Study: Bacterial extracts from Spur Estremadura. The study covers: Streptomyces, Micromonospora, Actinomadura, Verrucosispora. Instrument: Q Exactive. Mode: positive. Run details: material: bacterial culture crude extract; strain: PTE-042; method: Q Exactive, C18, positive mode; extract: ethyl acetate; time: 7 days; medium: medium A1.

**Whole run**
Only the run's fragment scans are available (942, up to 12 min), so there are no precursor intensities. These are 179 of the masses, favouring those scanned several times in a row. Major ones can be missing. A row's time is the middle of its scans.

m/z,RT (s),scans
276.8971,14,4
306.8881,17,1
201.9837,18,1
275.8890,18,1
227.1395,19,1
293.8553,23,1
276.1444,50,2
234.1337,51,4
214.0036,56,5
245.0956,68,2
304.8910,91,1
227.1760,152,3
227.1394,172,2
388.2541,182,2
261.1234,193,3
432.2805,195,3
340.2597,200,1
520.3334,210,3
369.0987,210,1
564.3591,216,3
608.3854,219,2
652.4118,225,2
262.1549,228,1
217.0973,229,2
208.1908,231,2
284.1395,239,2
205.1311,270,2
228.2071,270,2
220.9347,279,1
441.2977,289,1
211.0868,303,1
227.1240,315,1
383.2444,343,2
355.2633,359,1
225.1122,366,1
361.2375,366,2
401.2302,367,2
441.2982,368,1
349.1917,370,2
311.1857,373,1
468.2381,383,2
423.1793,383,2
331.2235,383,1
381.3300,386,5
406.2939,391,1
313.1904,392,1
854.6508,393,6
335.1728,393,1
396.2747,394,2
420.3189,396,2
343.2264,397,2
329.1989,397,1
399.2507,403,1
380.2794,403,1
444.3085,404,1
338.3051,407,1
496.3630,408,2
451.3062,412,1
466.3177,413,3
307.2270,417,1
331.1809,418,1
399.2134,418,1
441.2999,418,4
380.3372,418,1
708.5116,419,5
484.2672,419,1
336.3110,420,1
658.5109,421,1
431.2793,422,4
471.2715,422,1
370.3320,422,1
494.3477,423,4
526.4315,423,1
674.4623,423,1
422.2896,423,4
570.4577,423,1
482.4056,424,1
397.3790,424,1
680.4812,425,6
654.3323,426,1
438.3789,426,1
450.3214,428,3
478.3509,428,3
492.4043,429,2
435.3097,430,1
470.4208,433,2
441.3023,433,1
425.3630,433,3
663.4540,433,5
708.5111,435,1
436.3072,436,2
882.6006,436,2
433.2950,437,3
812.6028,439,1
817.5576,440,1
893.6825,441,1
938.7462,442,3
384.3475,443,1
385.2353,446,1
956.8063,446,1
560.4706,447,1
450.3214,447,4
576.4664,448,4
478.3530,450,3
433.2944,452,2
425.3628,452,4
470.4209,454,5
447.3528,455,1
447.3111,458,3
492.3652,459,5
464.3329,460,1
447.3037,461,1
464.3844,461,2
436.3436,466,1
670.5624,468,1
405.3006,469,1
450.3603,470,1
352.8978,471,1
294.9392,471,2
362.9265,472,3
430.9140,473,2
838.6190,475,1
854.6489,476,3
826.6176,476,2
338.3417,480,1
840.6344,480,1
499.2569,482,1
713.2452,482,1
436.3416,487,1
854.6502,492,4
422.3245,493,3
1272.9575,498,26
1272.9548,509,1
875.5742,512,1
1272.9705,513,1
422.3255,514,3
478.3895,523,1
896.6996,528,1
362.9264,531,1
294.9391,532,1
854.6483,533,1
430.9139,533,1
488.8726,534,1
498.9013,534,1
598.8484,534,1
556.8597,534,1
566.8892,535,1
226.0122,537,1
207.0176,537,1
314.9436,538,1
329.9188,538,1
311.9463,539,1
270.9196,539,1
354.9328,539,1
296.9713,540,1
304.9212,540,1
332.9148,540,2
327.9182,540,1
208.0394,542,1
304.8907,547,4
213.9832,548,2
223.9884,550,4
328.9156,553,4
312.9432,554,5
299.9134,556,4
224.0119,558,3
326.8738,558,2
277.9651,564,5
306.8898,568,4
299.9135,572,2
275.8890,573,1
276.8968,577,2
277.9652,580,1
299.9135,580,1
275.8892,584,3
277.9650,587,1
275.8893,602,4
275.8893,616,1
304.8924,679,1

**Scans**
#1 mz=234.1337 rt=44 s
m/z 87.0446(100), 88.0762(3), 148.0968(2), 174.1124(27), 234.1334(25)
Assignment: Tentatively 2-[2-acetyloxyethyl(2-hydroxyethyl)amino]ethyl acetate, CC(=O)OCCN(CCO)CCOC(C)=O (C10H19NO5, [M+H]+). Estimated probability 0.64.
Chance of each structure for C10H19NO5 [M+H]+: 2-[2-acetyloxyethyl(2-hydroxyethyl)amino]ethyl acetate, CC(=O)OCCN(CCO)CCOC(C)=O, p=64% | none of these, p=36%
Annotated peaks: 234.1334 precursor | 174.1124 C8H16NO3+ (loss of C2H4O2) | 87.0446 C4H7O2+ (loss of C6H13NO3)

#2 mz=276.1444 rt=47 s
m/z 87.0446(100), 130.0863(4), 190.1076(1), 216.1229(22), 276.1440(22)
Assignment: [M+H]+ of C12H21NO6, probably 2-[bis(2-acetyloxyethyl)amino]ethyl acetate, CC(=O)OCCN(CCOC(C)=O)CCOC(C)=O. Estimated probability 0.76.
Chance of each structure for C12H21NO6 [M+H]+: 2-[bis(2-acetyloxyethyl)amino]ethyl acetate, CC(=O)OCCN(CCOC(C)=O)CCOC(C)=O, p=76% | none of these, p=24%
Annotated peaks: 276.1440 precursor | 216.1229 C10H18NO4+ (loss of C2H4O2) | 87.0446 C4H7O2+ (loss of C8H15NO4)

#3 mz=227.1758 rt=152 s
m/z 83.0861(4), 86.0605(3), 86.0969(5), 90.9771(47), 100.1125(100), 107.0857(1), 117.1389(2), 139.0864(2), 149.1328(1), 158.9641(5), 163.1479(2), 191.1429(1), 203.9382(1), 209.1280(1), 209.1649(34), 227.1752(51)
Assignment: Tentatively 1,8-diazacyclotetradecane-2,7-dione, O=C1CCCCC(=O)NCCCCCCN1 (C12H22N2O2, [M+H]+). Estimated probability 0.65.
Chance of each structure for C12H22N2O2 [M+H]+: 1,8-diazacyclotetradecane-2,7-dione, O=C1CCCCC(=O)NCCCCCCN1, p=65% | none of these, p=35%
Annotated peaks: 227.1752 precursor | 209.1649 C12H21N2O+ (loss of H2O) | 100.1125 C6H14N+ (loss of C6H9NO2) | 86.0969 C5H12N+ (loss of C7H11NO2)

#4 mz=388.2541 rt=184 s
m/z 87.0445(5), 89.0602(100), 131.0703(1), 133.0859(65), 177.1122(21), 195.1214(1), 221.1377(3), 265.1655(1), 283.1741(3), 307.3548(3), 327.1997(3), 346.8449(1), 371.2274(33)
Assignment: Best structure, with high confidence: Octaethylene glycol, OCCOCCOCCOCCOCCOCCOCCOCCO (C16H34O9, [M+NH4]+). Estimated probability 0.91.
Chance of each structure for C16H34O9 [M+NH4]+: Octaethylene glycol, OCCOCCOCCOCCOCCOCCOCCOCCO, p=91% | none of these, p=9%
Annotated peaks: 371.2274 C16H35O9+ (loss of NH3) | 177.1122 C8H17O4+ | 133.0859 C6H13O3+ | 89.0602 C4H9O2+ | 87.0445 C4H7O2+

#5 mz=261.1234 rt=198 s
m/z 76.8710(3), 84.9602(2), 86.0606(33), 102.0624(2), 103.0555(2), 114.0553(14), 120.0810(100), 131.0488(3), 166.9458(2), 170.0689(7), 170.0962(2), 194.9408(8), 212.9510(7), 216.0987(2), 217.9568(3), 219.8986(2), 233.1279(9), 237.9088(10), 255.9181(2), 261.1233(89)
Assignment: [M+H]+ of C14H16N2O3. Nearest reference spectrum cyclo(Phe-4-Hyp), O=C1NC(Cc2ccccc2)C(=O)N2CC(O)CC12; the fit is partial, so an isomer is as likely. The isomer cyclo(-L-Phe-D-6-Hyp) (O=C1C(Cc2ccccc2)NC(=O)C2(O)CCCN12) fits about as well.
Annotated peaks: 261.1233 precursor | 233.1279 C13H17N2O2+ (loss of CO) | 131.0488 C9H7O+ (loss of C5H10N2O2) | 120.0810 C8H10N+ (loss of C6H7NO3) | 114.0553 C5H8NO2+ (loss of C9H9NO)

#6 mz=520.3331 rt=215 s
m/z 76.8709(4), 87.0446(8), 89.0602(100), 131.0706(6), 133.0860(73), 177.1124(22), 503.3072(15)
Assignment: [M+NH4]+, C22H46O12, OCCOCCOCCOCCOCCOCCOCCOCCOCCOCCOCCO, undecaethylene glycol [level 2].
Annotated peaks: 503.3072 C22H47O12+ (loss of NH3) | 177.1124 C8H17O4+ | 133.0860 C6H13O3+ | 131.0706 C6H11O3+ | 89.0602 C4H9O2+ | 87.0446 C4H7O2+

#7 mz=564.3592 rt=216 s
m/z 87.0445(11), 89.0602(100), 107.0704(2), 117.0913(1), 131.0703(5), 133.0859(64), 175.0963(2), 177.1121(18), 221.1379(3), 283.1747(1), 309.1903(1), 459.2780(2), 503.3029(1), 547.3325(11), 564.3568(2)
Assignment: C24H50O13, seen as [M+NH4]+. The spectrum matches dodecaethylene glycol, OCCOCCOCCOCCOCCOCCOCCOCCOCCOCCOCCOCCO (MSI level 2).
Annotated peaks: 564.3568 precursor | 547.3325 C24H51O13+ (loss of NH3) | 309.1903 C14H29O7+ | 221.1379 C10H21O5+ | 177.1121 C8H17O4+ | 175.0963 C8H15O4+ | 133.0859 C6H13O3+ | 131.0703 C6H11O3+ | 117.0913 C6H13O2+ | 89.0602 C4H9O2+ | 87.0445 C4H7O2+

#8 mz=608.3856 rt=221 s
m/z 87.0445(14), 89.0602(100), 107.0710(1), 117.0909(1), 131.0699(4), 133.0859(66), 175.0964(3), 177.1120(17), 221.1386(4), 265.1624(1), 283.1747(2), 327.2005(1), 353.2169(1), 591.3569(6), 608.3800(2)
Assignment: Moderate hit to HO-PEG13-OH, OCCOCCOCCOCCOCCOCCOCCOCCOCCOCCOCCOCCOCCO; C26H54O14 as [M+NH4]+. The formula is firmer than the structure.
Annotated peaks: 608.3800 precursor | 221.1386 C10H21O5+ | 177.1120 C8H17O4+ | 133.0859 C6H13O3+ | 117.0909 C6H13O2+ | 89.0602 C4H9O2+ | 87.0445 C4H7O2+

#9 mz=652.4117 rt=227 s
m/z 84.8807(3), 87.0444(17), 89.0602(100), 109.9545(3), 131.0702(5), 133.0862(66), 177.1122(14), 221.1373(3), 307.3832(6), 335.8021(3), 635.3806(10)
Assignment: C28H58O15, [M+NH4]+: HO-PEG14-OH or an isomer (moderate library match). OCCOCCOCCOCCOCCOCCOCCOCCOCCOCCOCCOCCOCCOCCO.
Annotated peaks: 177.1122 C8H17O4+ | 133.0862 C6H13O3+ | 131.0702 C6H11O3+ | 89.0602 C4H9O2+ | 87.0444 C4H7O2+

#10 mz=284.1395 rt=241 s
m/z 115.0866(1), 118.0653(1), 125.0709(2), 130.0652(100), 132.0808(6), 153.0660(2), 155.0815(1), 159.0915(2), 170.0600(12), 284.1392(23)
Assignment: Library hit: cyclo(L-Trp-L-Pro); C16H17N3O2; [M+H]+; O=C1NC(Cc2c[nH]c3ccccc23)C(=O)N2CCCC12.
Annotated peaks: 284.1392 precursor | 170.0600 C11H8NO+ (loss of C5H10N2O) | 159.0915 C10H11N2+ tryptophan immonium | 155.0815 C7H11N2O2+ (loss of C9H7N) | 153.0660 C7H9N2O2+ (loss of C9H9N) | 132.0808 C9H10N+ (loss of C7H8N2O2) | 130.0652 C9H8N+ indolylmethyl (quinolinium) | 125.0709 C6H9N2O+ (loss of C10H9NO) | 115.0866 C5H11N2O+ (loss of C11H7NO)

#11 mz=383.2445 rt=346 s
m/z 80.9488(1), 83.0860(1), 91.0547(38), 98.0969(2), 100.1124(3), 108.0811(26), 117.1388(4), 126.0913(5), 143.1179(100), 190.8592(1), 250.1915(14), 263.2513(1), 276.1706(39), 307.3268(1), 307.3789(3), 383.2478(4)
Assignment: [M+H]+ of C22H30N4O2, probably 1-benzyl-3-[6-(benzylcarbamoylamino)hexyl]urea, O=C(NCCCCCCNC(=O)NCc1ccccc1)NCc1ccccc1. Estimated probability 0.74.
Chance of each structure for C22H30N4O2 [M+H]+: 1-benzyl-3-[6-(benzylcarbamoylamino)hexyl]urea, O=C(NCCCCCCNC(=O)NCc1ccccc1)NCc1ccccc1, p=74% | none of these, p=26%
Annotated peaks: 383.2478 precursor | 276.1706 C15H22N3O2+ (loss of C7H9N) | 250.1915 C14H24N3O+ (loss of C8H7NO) | 143.1179 C7H15N2O+ | 126.0913 C7H12NO+ | 108.0811 C7H10N+ | 91.0547 C7H7+ benzyl/tropylium

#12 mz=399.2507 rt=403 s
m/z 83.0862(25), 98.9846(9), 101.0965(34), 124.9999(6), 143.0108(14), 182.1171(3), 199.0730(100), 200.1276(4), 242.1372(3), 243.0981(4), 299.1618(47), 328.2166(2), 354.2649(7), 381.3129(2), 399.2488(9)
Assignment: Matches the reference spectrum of Tri(butoxyethyl)phosphate. Formula C18H39O7P, ion [M+H]+, structure CCCCOCCOP(=O)(OCCOCCCC)OCCOCCCC.
Annotated peaks: 399.2488 precursor | 299.1618 C12H28O6P+ (loss of C6H12O) | 199.0730 C6H16O5P+ | 143.0108 C2H8O5P+ | 124.9999 C2H6O4P+ | 101.0965 C6H13O+ | 98.9846 H4O4P+ | 83.0862 C6H11+

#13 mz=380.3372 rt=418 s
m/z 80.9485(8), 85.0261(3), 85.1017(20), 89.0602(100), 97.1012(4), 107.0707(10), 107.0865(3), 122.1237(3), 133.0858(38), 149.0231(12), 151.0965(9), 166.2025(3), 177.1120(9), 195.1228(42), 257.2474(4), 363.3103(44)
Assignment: Likely 3,6,9,12-Tetraoxatetracosan-1-ol, CCCCCCCCCCCCOCCOCCOCCOCCO or a close isomer (C20H42O5, [M+NH4]+). Estimated probability 0.72.
Annotated peaks: 363.3103 C20H43O5+ (loss of NH3) | 195.1228 C8H19O5+ (loss of C12H27N) | 151.0965 C6H15O4+ | 107.0707 C4H11O3+ | 85.1017 C6H13+

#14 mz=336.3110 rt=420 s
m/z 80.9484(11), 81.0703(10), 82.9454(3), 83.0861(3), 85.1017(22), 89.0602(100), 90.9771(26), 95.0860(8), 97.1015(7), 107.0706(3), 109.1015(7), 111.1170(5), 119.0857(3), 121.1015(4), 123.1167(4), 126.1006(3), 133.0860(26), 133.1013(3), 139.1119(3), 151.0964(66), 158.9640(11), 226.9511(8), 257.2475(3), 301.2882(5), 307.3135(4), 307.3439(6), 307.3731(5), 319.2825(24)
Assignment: Tentatively Triethylene Glycol Monododecyl Ether, CCCCCCCCCCCCOCCOCCOCCO or a related isomer (C18H38O4, [M+NH4]+). Estimated probability 0.70.
Annotated peaks: 151.0964 C6H15O4+ (loss of C12H27N) | 123.1167 C9H15+ | 111.1170 C8H15+ | 109.1015 C8H13+ | 97.1015 C7H13+ | 95.0860 C7H11+ | 85.1017 C6H13+ | 81.0703 C6H9+

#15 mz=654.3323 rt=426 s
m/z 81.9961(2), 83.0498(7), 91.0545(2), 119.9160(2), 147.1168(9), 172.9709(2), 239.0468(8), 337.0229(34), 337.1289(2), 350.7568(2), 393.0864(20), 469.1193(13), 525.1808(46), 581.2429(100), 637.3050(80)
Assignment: Tentatively CC(C)(C)c1ccc(OP2(=O)OCC3(CO2)COP(=O)(Oc2ccc(C(C)(C)C)cc2C(C)(C)C)OC3)c(C(C)(C)C)c1 (C33H50O8P2, [M+NH4]+). Estimated probability 0.66.
Chance of each structure for C33H50O8P2 [M+NH4]+: CC(C)(C)c1ccc(OP2(=O)OCC3(CO2)COP(=O)(Oc2ccc(C(C)(C)C)cc2C(C)(C)C)OC3)c(C(C)(C)C)c1, p=66% | none of these, p=34%
Annotated peaks: 637.3050 C33H51O8P2+ (loss of NH3) | 581.2429 C29H43O8P2+ (loss of C4H11N) | 525.1808 C25H35O8P2+ (loss of C8H19N) | 469.1193 C21H27O8P2+ (loss of C12H27N) | 393.0864 C15H23O8P2+ | 239.0468 C11H12O4P+ | 147.1168 C11H15+ | 83.0498 C5H7O+

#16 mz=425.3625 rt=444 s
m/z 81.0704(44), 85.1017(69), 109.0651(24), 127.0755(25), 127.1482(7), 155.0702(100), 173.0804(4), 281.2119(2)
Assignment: [M+H]+ of C26H48O4, probably DINCH, CC(C)CCCCCCOC(=O)C1CCCCC1C(=O)OCCCCCCC(C)C. Estimated probability 0.82.
Chance of each structure for C26H48O4 [M+H]+: DINCH, CC(C)CCCCCCOC(=O)C1CCCCC1C(=O)OCCCCCCC(C)C, p=82% | dinonyl cyclohexane-1,2-dicarboxylate, CCCCCCCCCOC(=O)C1CCCCC1C(=O)OCCCCCCCCC, p=4% | none of these, p=14%
Annotated peaks: 173.0804 C8H13O4+ | 155.0702 C8H11O3+ | 127.1482 C9H19+ | 127.0755 C7H11O2+ | 109.0651 C7H9O+ | 85.1017 C6H13+ | 81.0704 C6H9+

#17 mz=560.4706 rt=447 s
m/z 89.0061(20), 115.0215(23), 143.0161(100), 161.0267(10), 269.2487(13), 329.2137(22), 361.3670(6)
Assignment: Tentatively dodecyl 3-(3-oxo-3-tetradecoxypropyl)sulfanylpropanoate, CCCCCCCCCCCCCCOC(=O)CCSCCC(=O)OCCCCCCCCCCCC or a related isomer (C32H62O4S, [M+NH4]+). Estimated probability 0.67.
Annotated peaks: 269.2487 C17H33O2+ | 161.0267 C6H9O3S+ | 143.0161 C6H7O2S+ | 115.0215 C5H7OS+ | 89.0061 C3H5OS+

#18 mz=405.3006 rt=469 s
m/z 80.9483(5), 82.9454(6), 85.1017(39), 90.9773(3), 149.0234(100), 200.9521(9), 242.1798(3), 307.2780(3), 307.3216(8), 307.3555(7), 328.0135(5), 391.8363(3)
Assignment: Tentatively 2-O-(6-methylheptyl) 1-O-nonyl benzene-1,2-dicarboxylate, CCCCCCCCCOC(=O)c1ccccc1C(=O)OCCCCCC(C)C or a related isomer (C25H40O4, [M+H]+). Estimated probability 0.52.
Annotated peaks: 149.0234 C8H5O3+ | 85.1017 C6H13+

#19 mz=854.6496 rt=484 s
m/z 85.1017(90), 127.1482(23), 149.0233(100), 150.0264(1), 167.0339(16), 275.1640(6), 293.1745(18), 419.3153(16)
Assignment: Tentatively Diisononyl phthalate, CC(C)CCCCCCOC(=O)c1ccccc1C(=O)OCCCCCCC(C)C or a related isomer (C26H42O4, [2M+NH4]+). Another ion of the same compound would help confirm this. Estimated probability 0.68.
Annotated peaks: 419.3153 C26H43O4+ | 293.1745 C17H25O4+ | 275.1640 C17H23O3+ | 167.0339 C8H7O4+ | 149.0233 C8H5O3+ | 127.1482 C9H19+ | 85.1017 C6H13+

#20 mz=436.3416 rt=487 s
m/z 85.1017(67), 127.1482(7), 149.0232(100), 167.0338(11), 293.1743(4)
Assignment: Appears at about the same time as scan 19, and together they fit one molecule, C26H42O4, as [2M+NH4]+ there and [M+NH4]+ here. Likely Diisononyl phthalate, CC(C)CCCCCCOC(=O)c1ccccc1C(=O)OCCCCCCC(C)C or a close isomer (C26H42O4, [M+NH4]+). Estimated probability 0.75.
Annotated peaks: 293.1743 C17H25O4+ (loss of C9H21N) | 167.0338 C8H7O4+ | 149.0232 C8H5O3+ | 127.1482 C9H19+ | 85.1017 C6H13+

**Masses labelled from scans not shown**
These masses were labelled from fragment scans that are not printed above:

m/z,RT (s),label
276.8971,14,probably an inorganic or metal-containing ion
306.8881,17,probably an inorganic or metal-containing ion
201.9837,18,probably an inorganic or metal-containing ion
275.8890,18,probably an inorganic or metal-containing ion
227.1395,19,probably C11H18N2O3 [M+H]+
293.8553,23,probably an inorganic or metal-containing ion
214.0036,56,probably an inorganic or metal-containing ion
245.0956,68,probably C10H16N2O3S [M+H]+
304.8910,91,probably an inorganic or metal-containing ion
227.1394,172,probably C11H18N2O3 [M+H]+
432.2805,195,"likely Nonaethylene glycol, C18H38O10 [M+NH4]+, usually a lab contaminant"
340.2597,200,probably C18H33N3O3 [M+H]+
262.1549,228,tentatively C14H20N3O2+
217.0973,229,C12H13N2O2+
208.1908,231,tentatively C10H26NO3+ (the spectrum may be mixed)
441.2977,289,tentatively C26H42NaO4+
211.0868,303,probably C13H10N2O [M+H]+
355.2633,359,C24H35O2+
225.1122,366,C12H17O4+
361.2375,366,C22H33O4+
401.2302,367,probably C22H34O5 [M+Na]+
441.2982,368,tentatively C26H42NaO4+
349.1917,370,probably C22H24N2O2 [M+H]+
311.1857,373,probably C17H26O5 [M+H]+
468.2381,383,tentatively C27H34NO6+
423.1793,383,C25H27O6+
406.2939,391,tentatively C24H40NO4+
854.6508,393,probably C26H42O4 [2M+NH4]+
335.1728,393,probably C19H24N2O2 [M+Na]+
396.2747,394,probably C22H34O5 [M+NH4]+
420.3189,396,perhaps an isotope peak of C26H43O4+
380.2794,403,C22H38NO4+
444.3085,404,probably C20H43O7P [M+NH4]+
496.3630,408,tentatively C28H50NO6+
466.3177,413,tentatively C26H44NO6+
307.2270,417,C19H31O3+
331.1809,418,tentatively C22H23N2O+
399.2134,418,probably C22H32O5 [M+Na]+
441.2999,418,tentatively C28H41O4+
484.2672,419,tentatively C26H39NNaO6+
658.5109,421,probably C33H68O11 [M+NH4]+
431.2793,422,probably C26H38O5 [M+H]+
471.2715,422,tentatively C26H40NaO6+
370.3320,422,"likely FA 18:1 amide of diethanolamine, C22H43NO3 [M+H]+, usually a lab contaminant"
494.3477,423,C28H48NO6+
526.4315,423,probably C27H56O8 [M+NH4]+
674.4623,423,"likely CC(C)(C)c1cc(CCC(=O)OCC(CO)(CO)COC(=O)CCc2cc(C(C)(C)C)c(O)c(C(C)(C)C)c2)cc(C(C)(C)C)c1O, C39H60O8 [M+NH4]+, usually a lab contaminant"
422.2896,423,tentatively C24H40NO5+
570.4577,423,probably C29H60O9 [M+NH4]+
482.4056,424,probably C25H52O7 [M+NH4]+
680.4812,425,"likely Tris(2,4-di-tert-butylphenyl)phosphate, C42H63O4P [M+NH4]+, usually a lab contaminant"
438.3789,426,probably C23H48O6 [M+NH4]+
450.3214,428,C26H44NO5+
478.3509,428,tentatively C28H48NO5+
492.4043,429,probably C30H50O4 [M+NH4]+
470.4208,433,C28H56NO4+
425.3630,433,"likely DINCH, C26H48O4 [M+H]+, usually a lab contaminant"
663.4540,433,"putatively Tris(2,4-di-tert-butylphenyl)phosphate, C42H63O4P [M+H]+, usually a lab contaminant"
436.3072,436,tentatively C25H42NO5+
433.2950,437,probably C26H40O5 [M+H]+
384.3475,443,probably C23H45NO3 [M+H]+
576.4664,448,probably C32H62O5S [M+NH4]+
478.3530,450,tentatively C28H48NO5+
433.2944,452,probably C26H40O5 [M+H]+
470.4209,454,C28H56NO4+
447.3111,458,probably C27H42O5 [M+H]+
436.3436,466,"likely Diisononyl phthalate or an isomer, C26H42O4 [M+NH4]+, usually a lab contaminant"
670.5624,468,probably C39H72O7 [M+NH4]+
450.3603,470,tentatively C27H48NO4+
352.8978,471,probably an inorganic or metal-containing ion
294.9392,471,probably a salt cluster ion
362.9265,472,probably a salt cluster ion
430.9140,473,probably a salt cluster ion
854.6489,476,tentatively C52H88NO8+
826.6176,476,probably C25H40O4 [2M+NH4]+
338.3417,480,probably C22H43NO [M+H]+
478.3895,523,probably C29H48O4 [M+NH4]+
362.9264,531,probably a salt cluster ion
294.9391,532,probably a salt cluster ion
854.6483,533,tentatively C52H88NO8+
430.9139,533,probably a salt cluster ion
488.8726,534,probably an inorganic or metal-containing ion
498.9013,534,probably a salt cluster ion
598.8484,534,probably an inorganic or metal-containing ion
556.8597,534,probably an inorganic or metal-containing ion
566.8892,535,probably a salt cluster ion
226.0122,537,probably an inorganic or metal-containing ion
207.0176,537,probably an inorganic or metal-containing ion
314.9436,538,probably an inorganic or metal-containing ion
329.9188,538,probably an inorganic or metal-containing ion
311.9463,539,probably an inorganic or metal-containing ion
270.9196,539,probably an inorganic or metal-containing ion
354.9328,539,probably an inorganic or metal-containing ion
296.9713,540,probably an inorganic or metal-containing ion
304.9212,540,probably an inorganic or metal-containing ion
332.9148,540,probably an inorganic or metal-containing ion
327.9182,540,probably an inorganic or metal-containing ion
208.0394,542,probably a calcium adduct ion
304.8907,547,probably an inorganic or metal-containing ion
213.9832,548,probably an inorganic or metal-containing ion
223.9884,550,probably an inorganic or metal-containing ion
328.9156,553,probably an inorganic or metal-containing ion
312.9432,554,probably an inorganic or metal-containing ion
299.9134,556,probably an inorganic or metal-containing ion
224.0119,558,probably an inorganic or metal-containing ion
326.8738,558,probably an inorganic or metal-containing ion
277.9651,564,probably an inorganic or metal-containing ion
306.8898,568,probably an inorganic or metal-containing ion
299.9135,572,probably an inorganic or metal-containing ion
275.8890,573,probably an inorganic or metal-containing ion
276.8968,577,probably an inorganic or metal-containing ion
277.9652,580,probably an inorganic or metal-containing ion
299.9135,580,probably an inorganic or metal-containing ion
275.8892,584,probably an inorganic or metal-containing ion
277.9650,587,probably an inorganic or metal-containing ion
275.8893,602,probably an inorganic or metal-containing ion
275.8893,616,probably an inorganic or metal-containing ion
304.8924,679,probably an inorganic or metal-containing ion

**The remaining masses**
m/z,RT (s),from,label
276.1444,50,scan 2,"likely 2-[bis(2-acetyloxyethyl)amino]ethyl acetate, C12H21NO6 [M+H]+, usually a lab contaminant"
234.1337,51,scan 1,"tentatively 2-[2-acetyloxyethyl(2-hydroxyethyl)amino]ethyl acetate, C10H19NO5 [M+H]+"
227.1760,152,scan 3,"tentatively 1,8-diazacyclotetradecane-2,7-dione, C12H22N2O2 [M+H]+, usually a lab contaminant"
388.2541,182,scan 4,"Octaethylene glycol, C16H34O9 [M+NH4]+, usually a lab contaminant"
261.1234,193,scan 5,"tentatively cyclo(Phe-4-Hyp) or an isomer, C14H16N2O3 [M+H]+"
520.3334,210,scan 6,"putatively undecaethylene glycol, C22H46O12 [M+NH4]+, usually a lab contaminant"
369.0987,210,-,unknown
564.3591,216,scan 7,"putatively dodecaethylene glycol, C24H50O13 [M+NH4]+, usually a lab contaminant"
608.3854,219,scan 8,"tentatively HO-PEG13-OH or an isomer, C26H54O14 [M+NH4]+, usually a lab contaminant"
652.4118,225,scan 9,"tentatively HO-PEG14-OH or an isomer, C28H58O15 [M+NH4]+, usually a lab contaminant"
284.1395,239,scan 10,"putatively cyclo(L-Trp-L-Pro), C16H17N3O2 [M+H]+"
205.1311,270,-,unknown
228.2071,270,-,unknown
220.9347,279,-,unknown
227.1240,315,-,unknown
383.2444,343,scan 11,"likely 1-benzyl-3-[6-(benzylcarbamoylamino)hexyl]urea, C22H30N4O2 [M+H]+, usually a lab contaminant"
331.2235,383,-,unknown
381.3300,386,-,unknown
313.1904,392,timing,probably [M+H]+ of the molecule that gives 335.1728 (C19H24N2O2)
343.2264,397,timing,probably [M+H-2H2O]+ of the molecule that gives 396.2747 (C22H34O5)
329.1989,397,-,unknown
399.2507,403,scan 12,"putatively Tri(butoxyethyl)phosphate, C18H39O7P [M+H]+, usually a lab contaminant"
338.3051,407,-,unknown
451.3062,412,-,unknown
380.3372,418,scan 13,"likely 3,6,9,12-Tetraoxatetracosan-1-ol or an isomer, C20H42O5 [M+NH4]+, usually a lab contaminant"
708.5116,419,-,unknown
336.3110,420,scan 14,"tentatively Triethylene Glycol Monododecyl Ether or an isomer, C18H38O4 [M+NH4]+, usually a lab contaminant"
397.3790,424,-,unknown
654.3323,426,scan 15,"tentatively CC(C)(C)c1ccc(OP2(=O)OCC3(CO2)COP(=O)(Oc2ccc(C(C)(C)C)cc2C(C)(C)C)OC3)c(C(C)(C)C)c1, C33H50O8P2 [M+NH4]+, usually a lab contaminant"
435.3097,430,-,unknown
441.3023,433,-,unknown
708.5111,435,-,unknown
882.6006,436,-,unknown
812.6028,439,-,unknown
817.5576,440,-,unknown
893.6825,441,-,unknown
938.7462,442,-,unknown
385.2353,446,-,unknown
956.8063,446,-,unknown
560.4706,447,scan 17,"tentatively dodecyl 3-(3-oxo-3-tetradecoxypropyl)sulfanylpropanoate or an isomer, C32H62O4S [M+NH4]+, usually a lab contaminant"
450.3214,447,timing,probably [M+NH4]+ of the molecule that gives 433.2944 (C26H40O5)
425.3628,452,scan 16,"likely DINCH, C26H48O4 [M+H]+, usually a lab contaminant"
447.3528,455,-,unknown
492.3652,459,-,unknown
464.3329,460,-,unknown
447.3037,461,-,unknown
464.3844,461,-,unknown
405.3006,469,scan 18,"tentatively 2-O-(6-methylheptyl) 1-O-nonyl benzene-1,2-dicarboxylate or an isomer, C25H40O4 [M+H]+, usually a lab contaminant"
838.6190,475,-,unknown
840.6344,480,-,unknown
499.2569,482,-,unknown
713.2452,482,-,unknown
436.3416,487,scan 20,"likely Diisononyl phthalate or an isomer, C26H42O4 [M+NH4]+, usually a lab contaminant"
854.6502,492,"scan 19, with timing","probably [2M+NH4]+ of the molecule that gives 436.3416 (likely Diisononyl phthalate or an isomer), usually a lab contaminant"
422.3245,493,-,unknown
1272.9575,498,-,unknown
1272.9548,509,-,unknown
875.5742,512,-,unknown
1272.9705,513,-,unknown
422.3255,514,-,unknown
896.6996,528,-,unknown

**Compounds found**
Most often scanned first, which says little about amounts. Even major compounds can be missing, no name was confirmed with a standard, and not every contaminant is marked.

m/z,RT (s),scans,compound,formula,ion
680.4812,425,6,"likely Tris(2,4-di-tert-butylphenyl)phosphate, usually a lab contaminant",C42H63O4P,[M+NH4]+
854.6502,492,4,"likely Diisononyl phthalate or an isomer, usually a lab contaminant",C26H42O4,probably [2M+NH4]+
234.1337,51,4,tentatively 2-[2-acetyloxyethyl(2-hydroxyethyl)amino]ethyl acetate,C10H19NO5,[M+H]+
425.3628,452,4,"likely DINCH, usually a lab contaminant",C26H48O4,[M+H]+
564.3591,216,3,"putatively dodecaethylene glycol, usually a lab contaminant",C24H50O13,[M+NH4]+
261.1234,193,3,tentatively cyclo(Phe-4-Hyp) or an isomer,C14H16N2O3,[M+H]+
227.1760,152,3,"tentatively 1,8-diazacyclotetradecane-2,7-dione, usually a lab contaminant",C12H22N2O2,[M+H]+
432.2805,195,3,"likely Nonaethylene glycol, usually a lab contaminant",C18H38O10,[M+NH4]+
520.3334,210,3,"putatively undecaethylene glycol, usually a lab contaminant",C22H46O12,[M+NH4]+
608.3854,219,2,"tentatively HO-PEG13-OH or an isomer, usually a lab contaminant",C26H54O14,[M+NH4]+
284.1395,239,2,putatively cyclo(L-Trp-L-Pro),C16H17N3O2,[M+H]+
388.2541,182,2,"Octaethylene glycol, usually a lab contaminant",C16H34O9,[M+NH4]+
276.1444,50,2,"likely 2-[bis(2-acetyloxyethyl)amino]ethyl acetate, usually a lab contaminant",C12H21NO6,[M+H]+
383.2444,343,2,"likely 1-benzyl-3-[6-(benzylcarbamoylamino)hexyl]urea, usually a lab contaminant",C22H30N4O2,[M+H]+
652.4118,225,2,"tentatively HO-PEG14-OH or an isomer, usually a lab contaminant",C28H58O15,[M+NH4]+
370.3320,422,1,"likely FA 18:1 amide of diethanolamine, usually a lab contaminant",C22H43NO3,[M+H]+
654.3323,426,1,"tentatively CC(C)(C)c1ccc(OP2(=O)OCC3(CO2)COP(=O)(Oc2ccc(C(C)(C)C)cc2C(C)(C)C)OC3)c(C(C)(C)C)c1, usually a lab contaminant",C33H50O8P2,[M+NH4]+
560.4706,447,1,"tentatively dodecyl 3-(3-oxo-3-tetradecoxypropyl)sulfanylpropanoate or an isomer, usually a lab contaminant",C32H62O4S,[M+NH4]+
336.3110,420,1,"tentatively Triethylene Glycol Monododecyl Ether or an isomer, usually a lab contaminant",C18H38O4,[M+NH4]+
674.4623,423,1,"likely CC(C)(C)c1cc(CCC(=O)OCC(CO)(CO)COC(=O)CCc2cc(C(C)(C)C)c(O)c(C(C)(C)C)c2)cc(C(C)(C)C)c1O, usually a lab contaminant",C39H60O8,[M+NH4]+
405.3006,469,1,"tentatively 2-O-(6-methylheptyl) 1-O-nonyl benzene-1,2-dicarboxylate or an isomer, usually a lab contaminant",C25H40O4,[M+H]+
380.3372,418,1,"likely 3,6,9,12-Tetraoxatetracosan-1-ol or an isomer, usually a lab contaminant",C20H42O5,[M+NH4]+
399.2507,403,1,"putatively Tri(butoxyethyl)phosphate, usually a lab contaminant",C18H39O7P,[M+H]+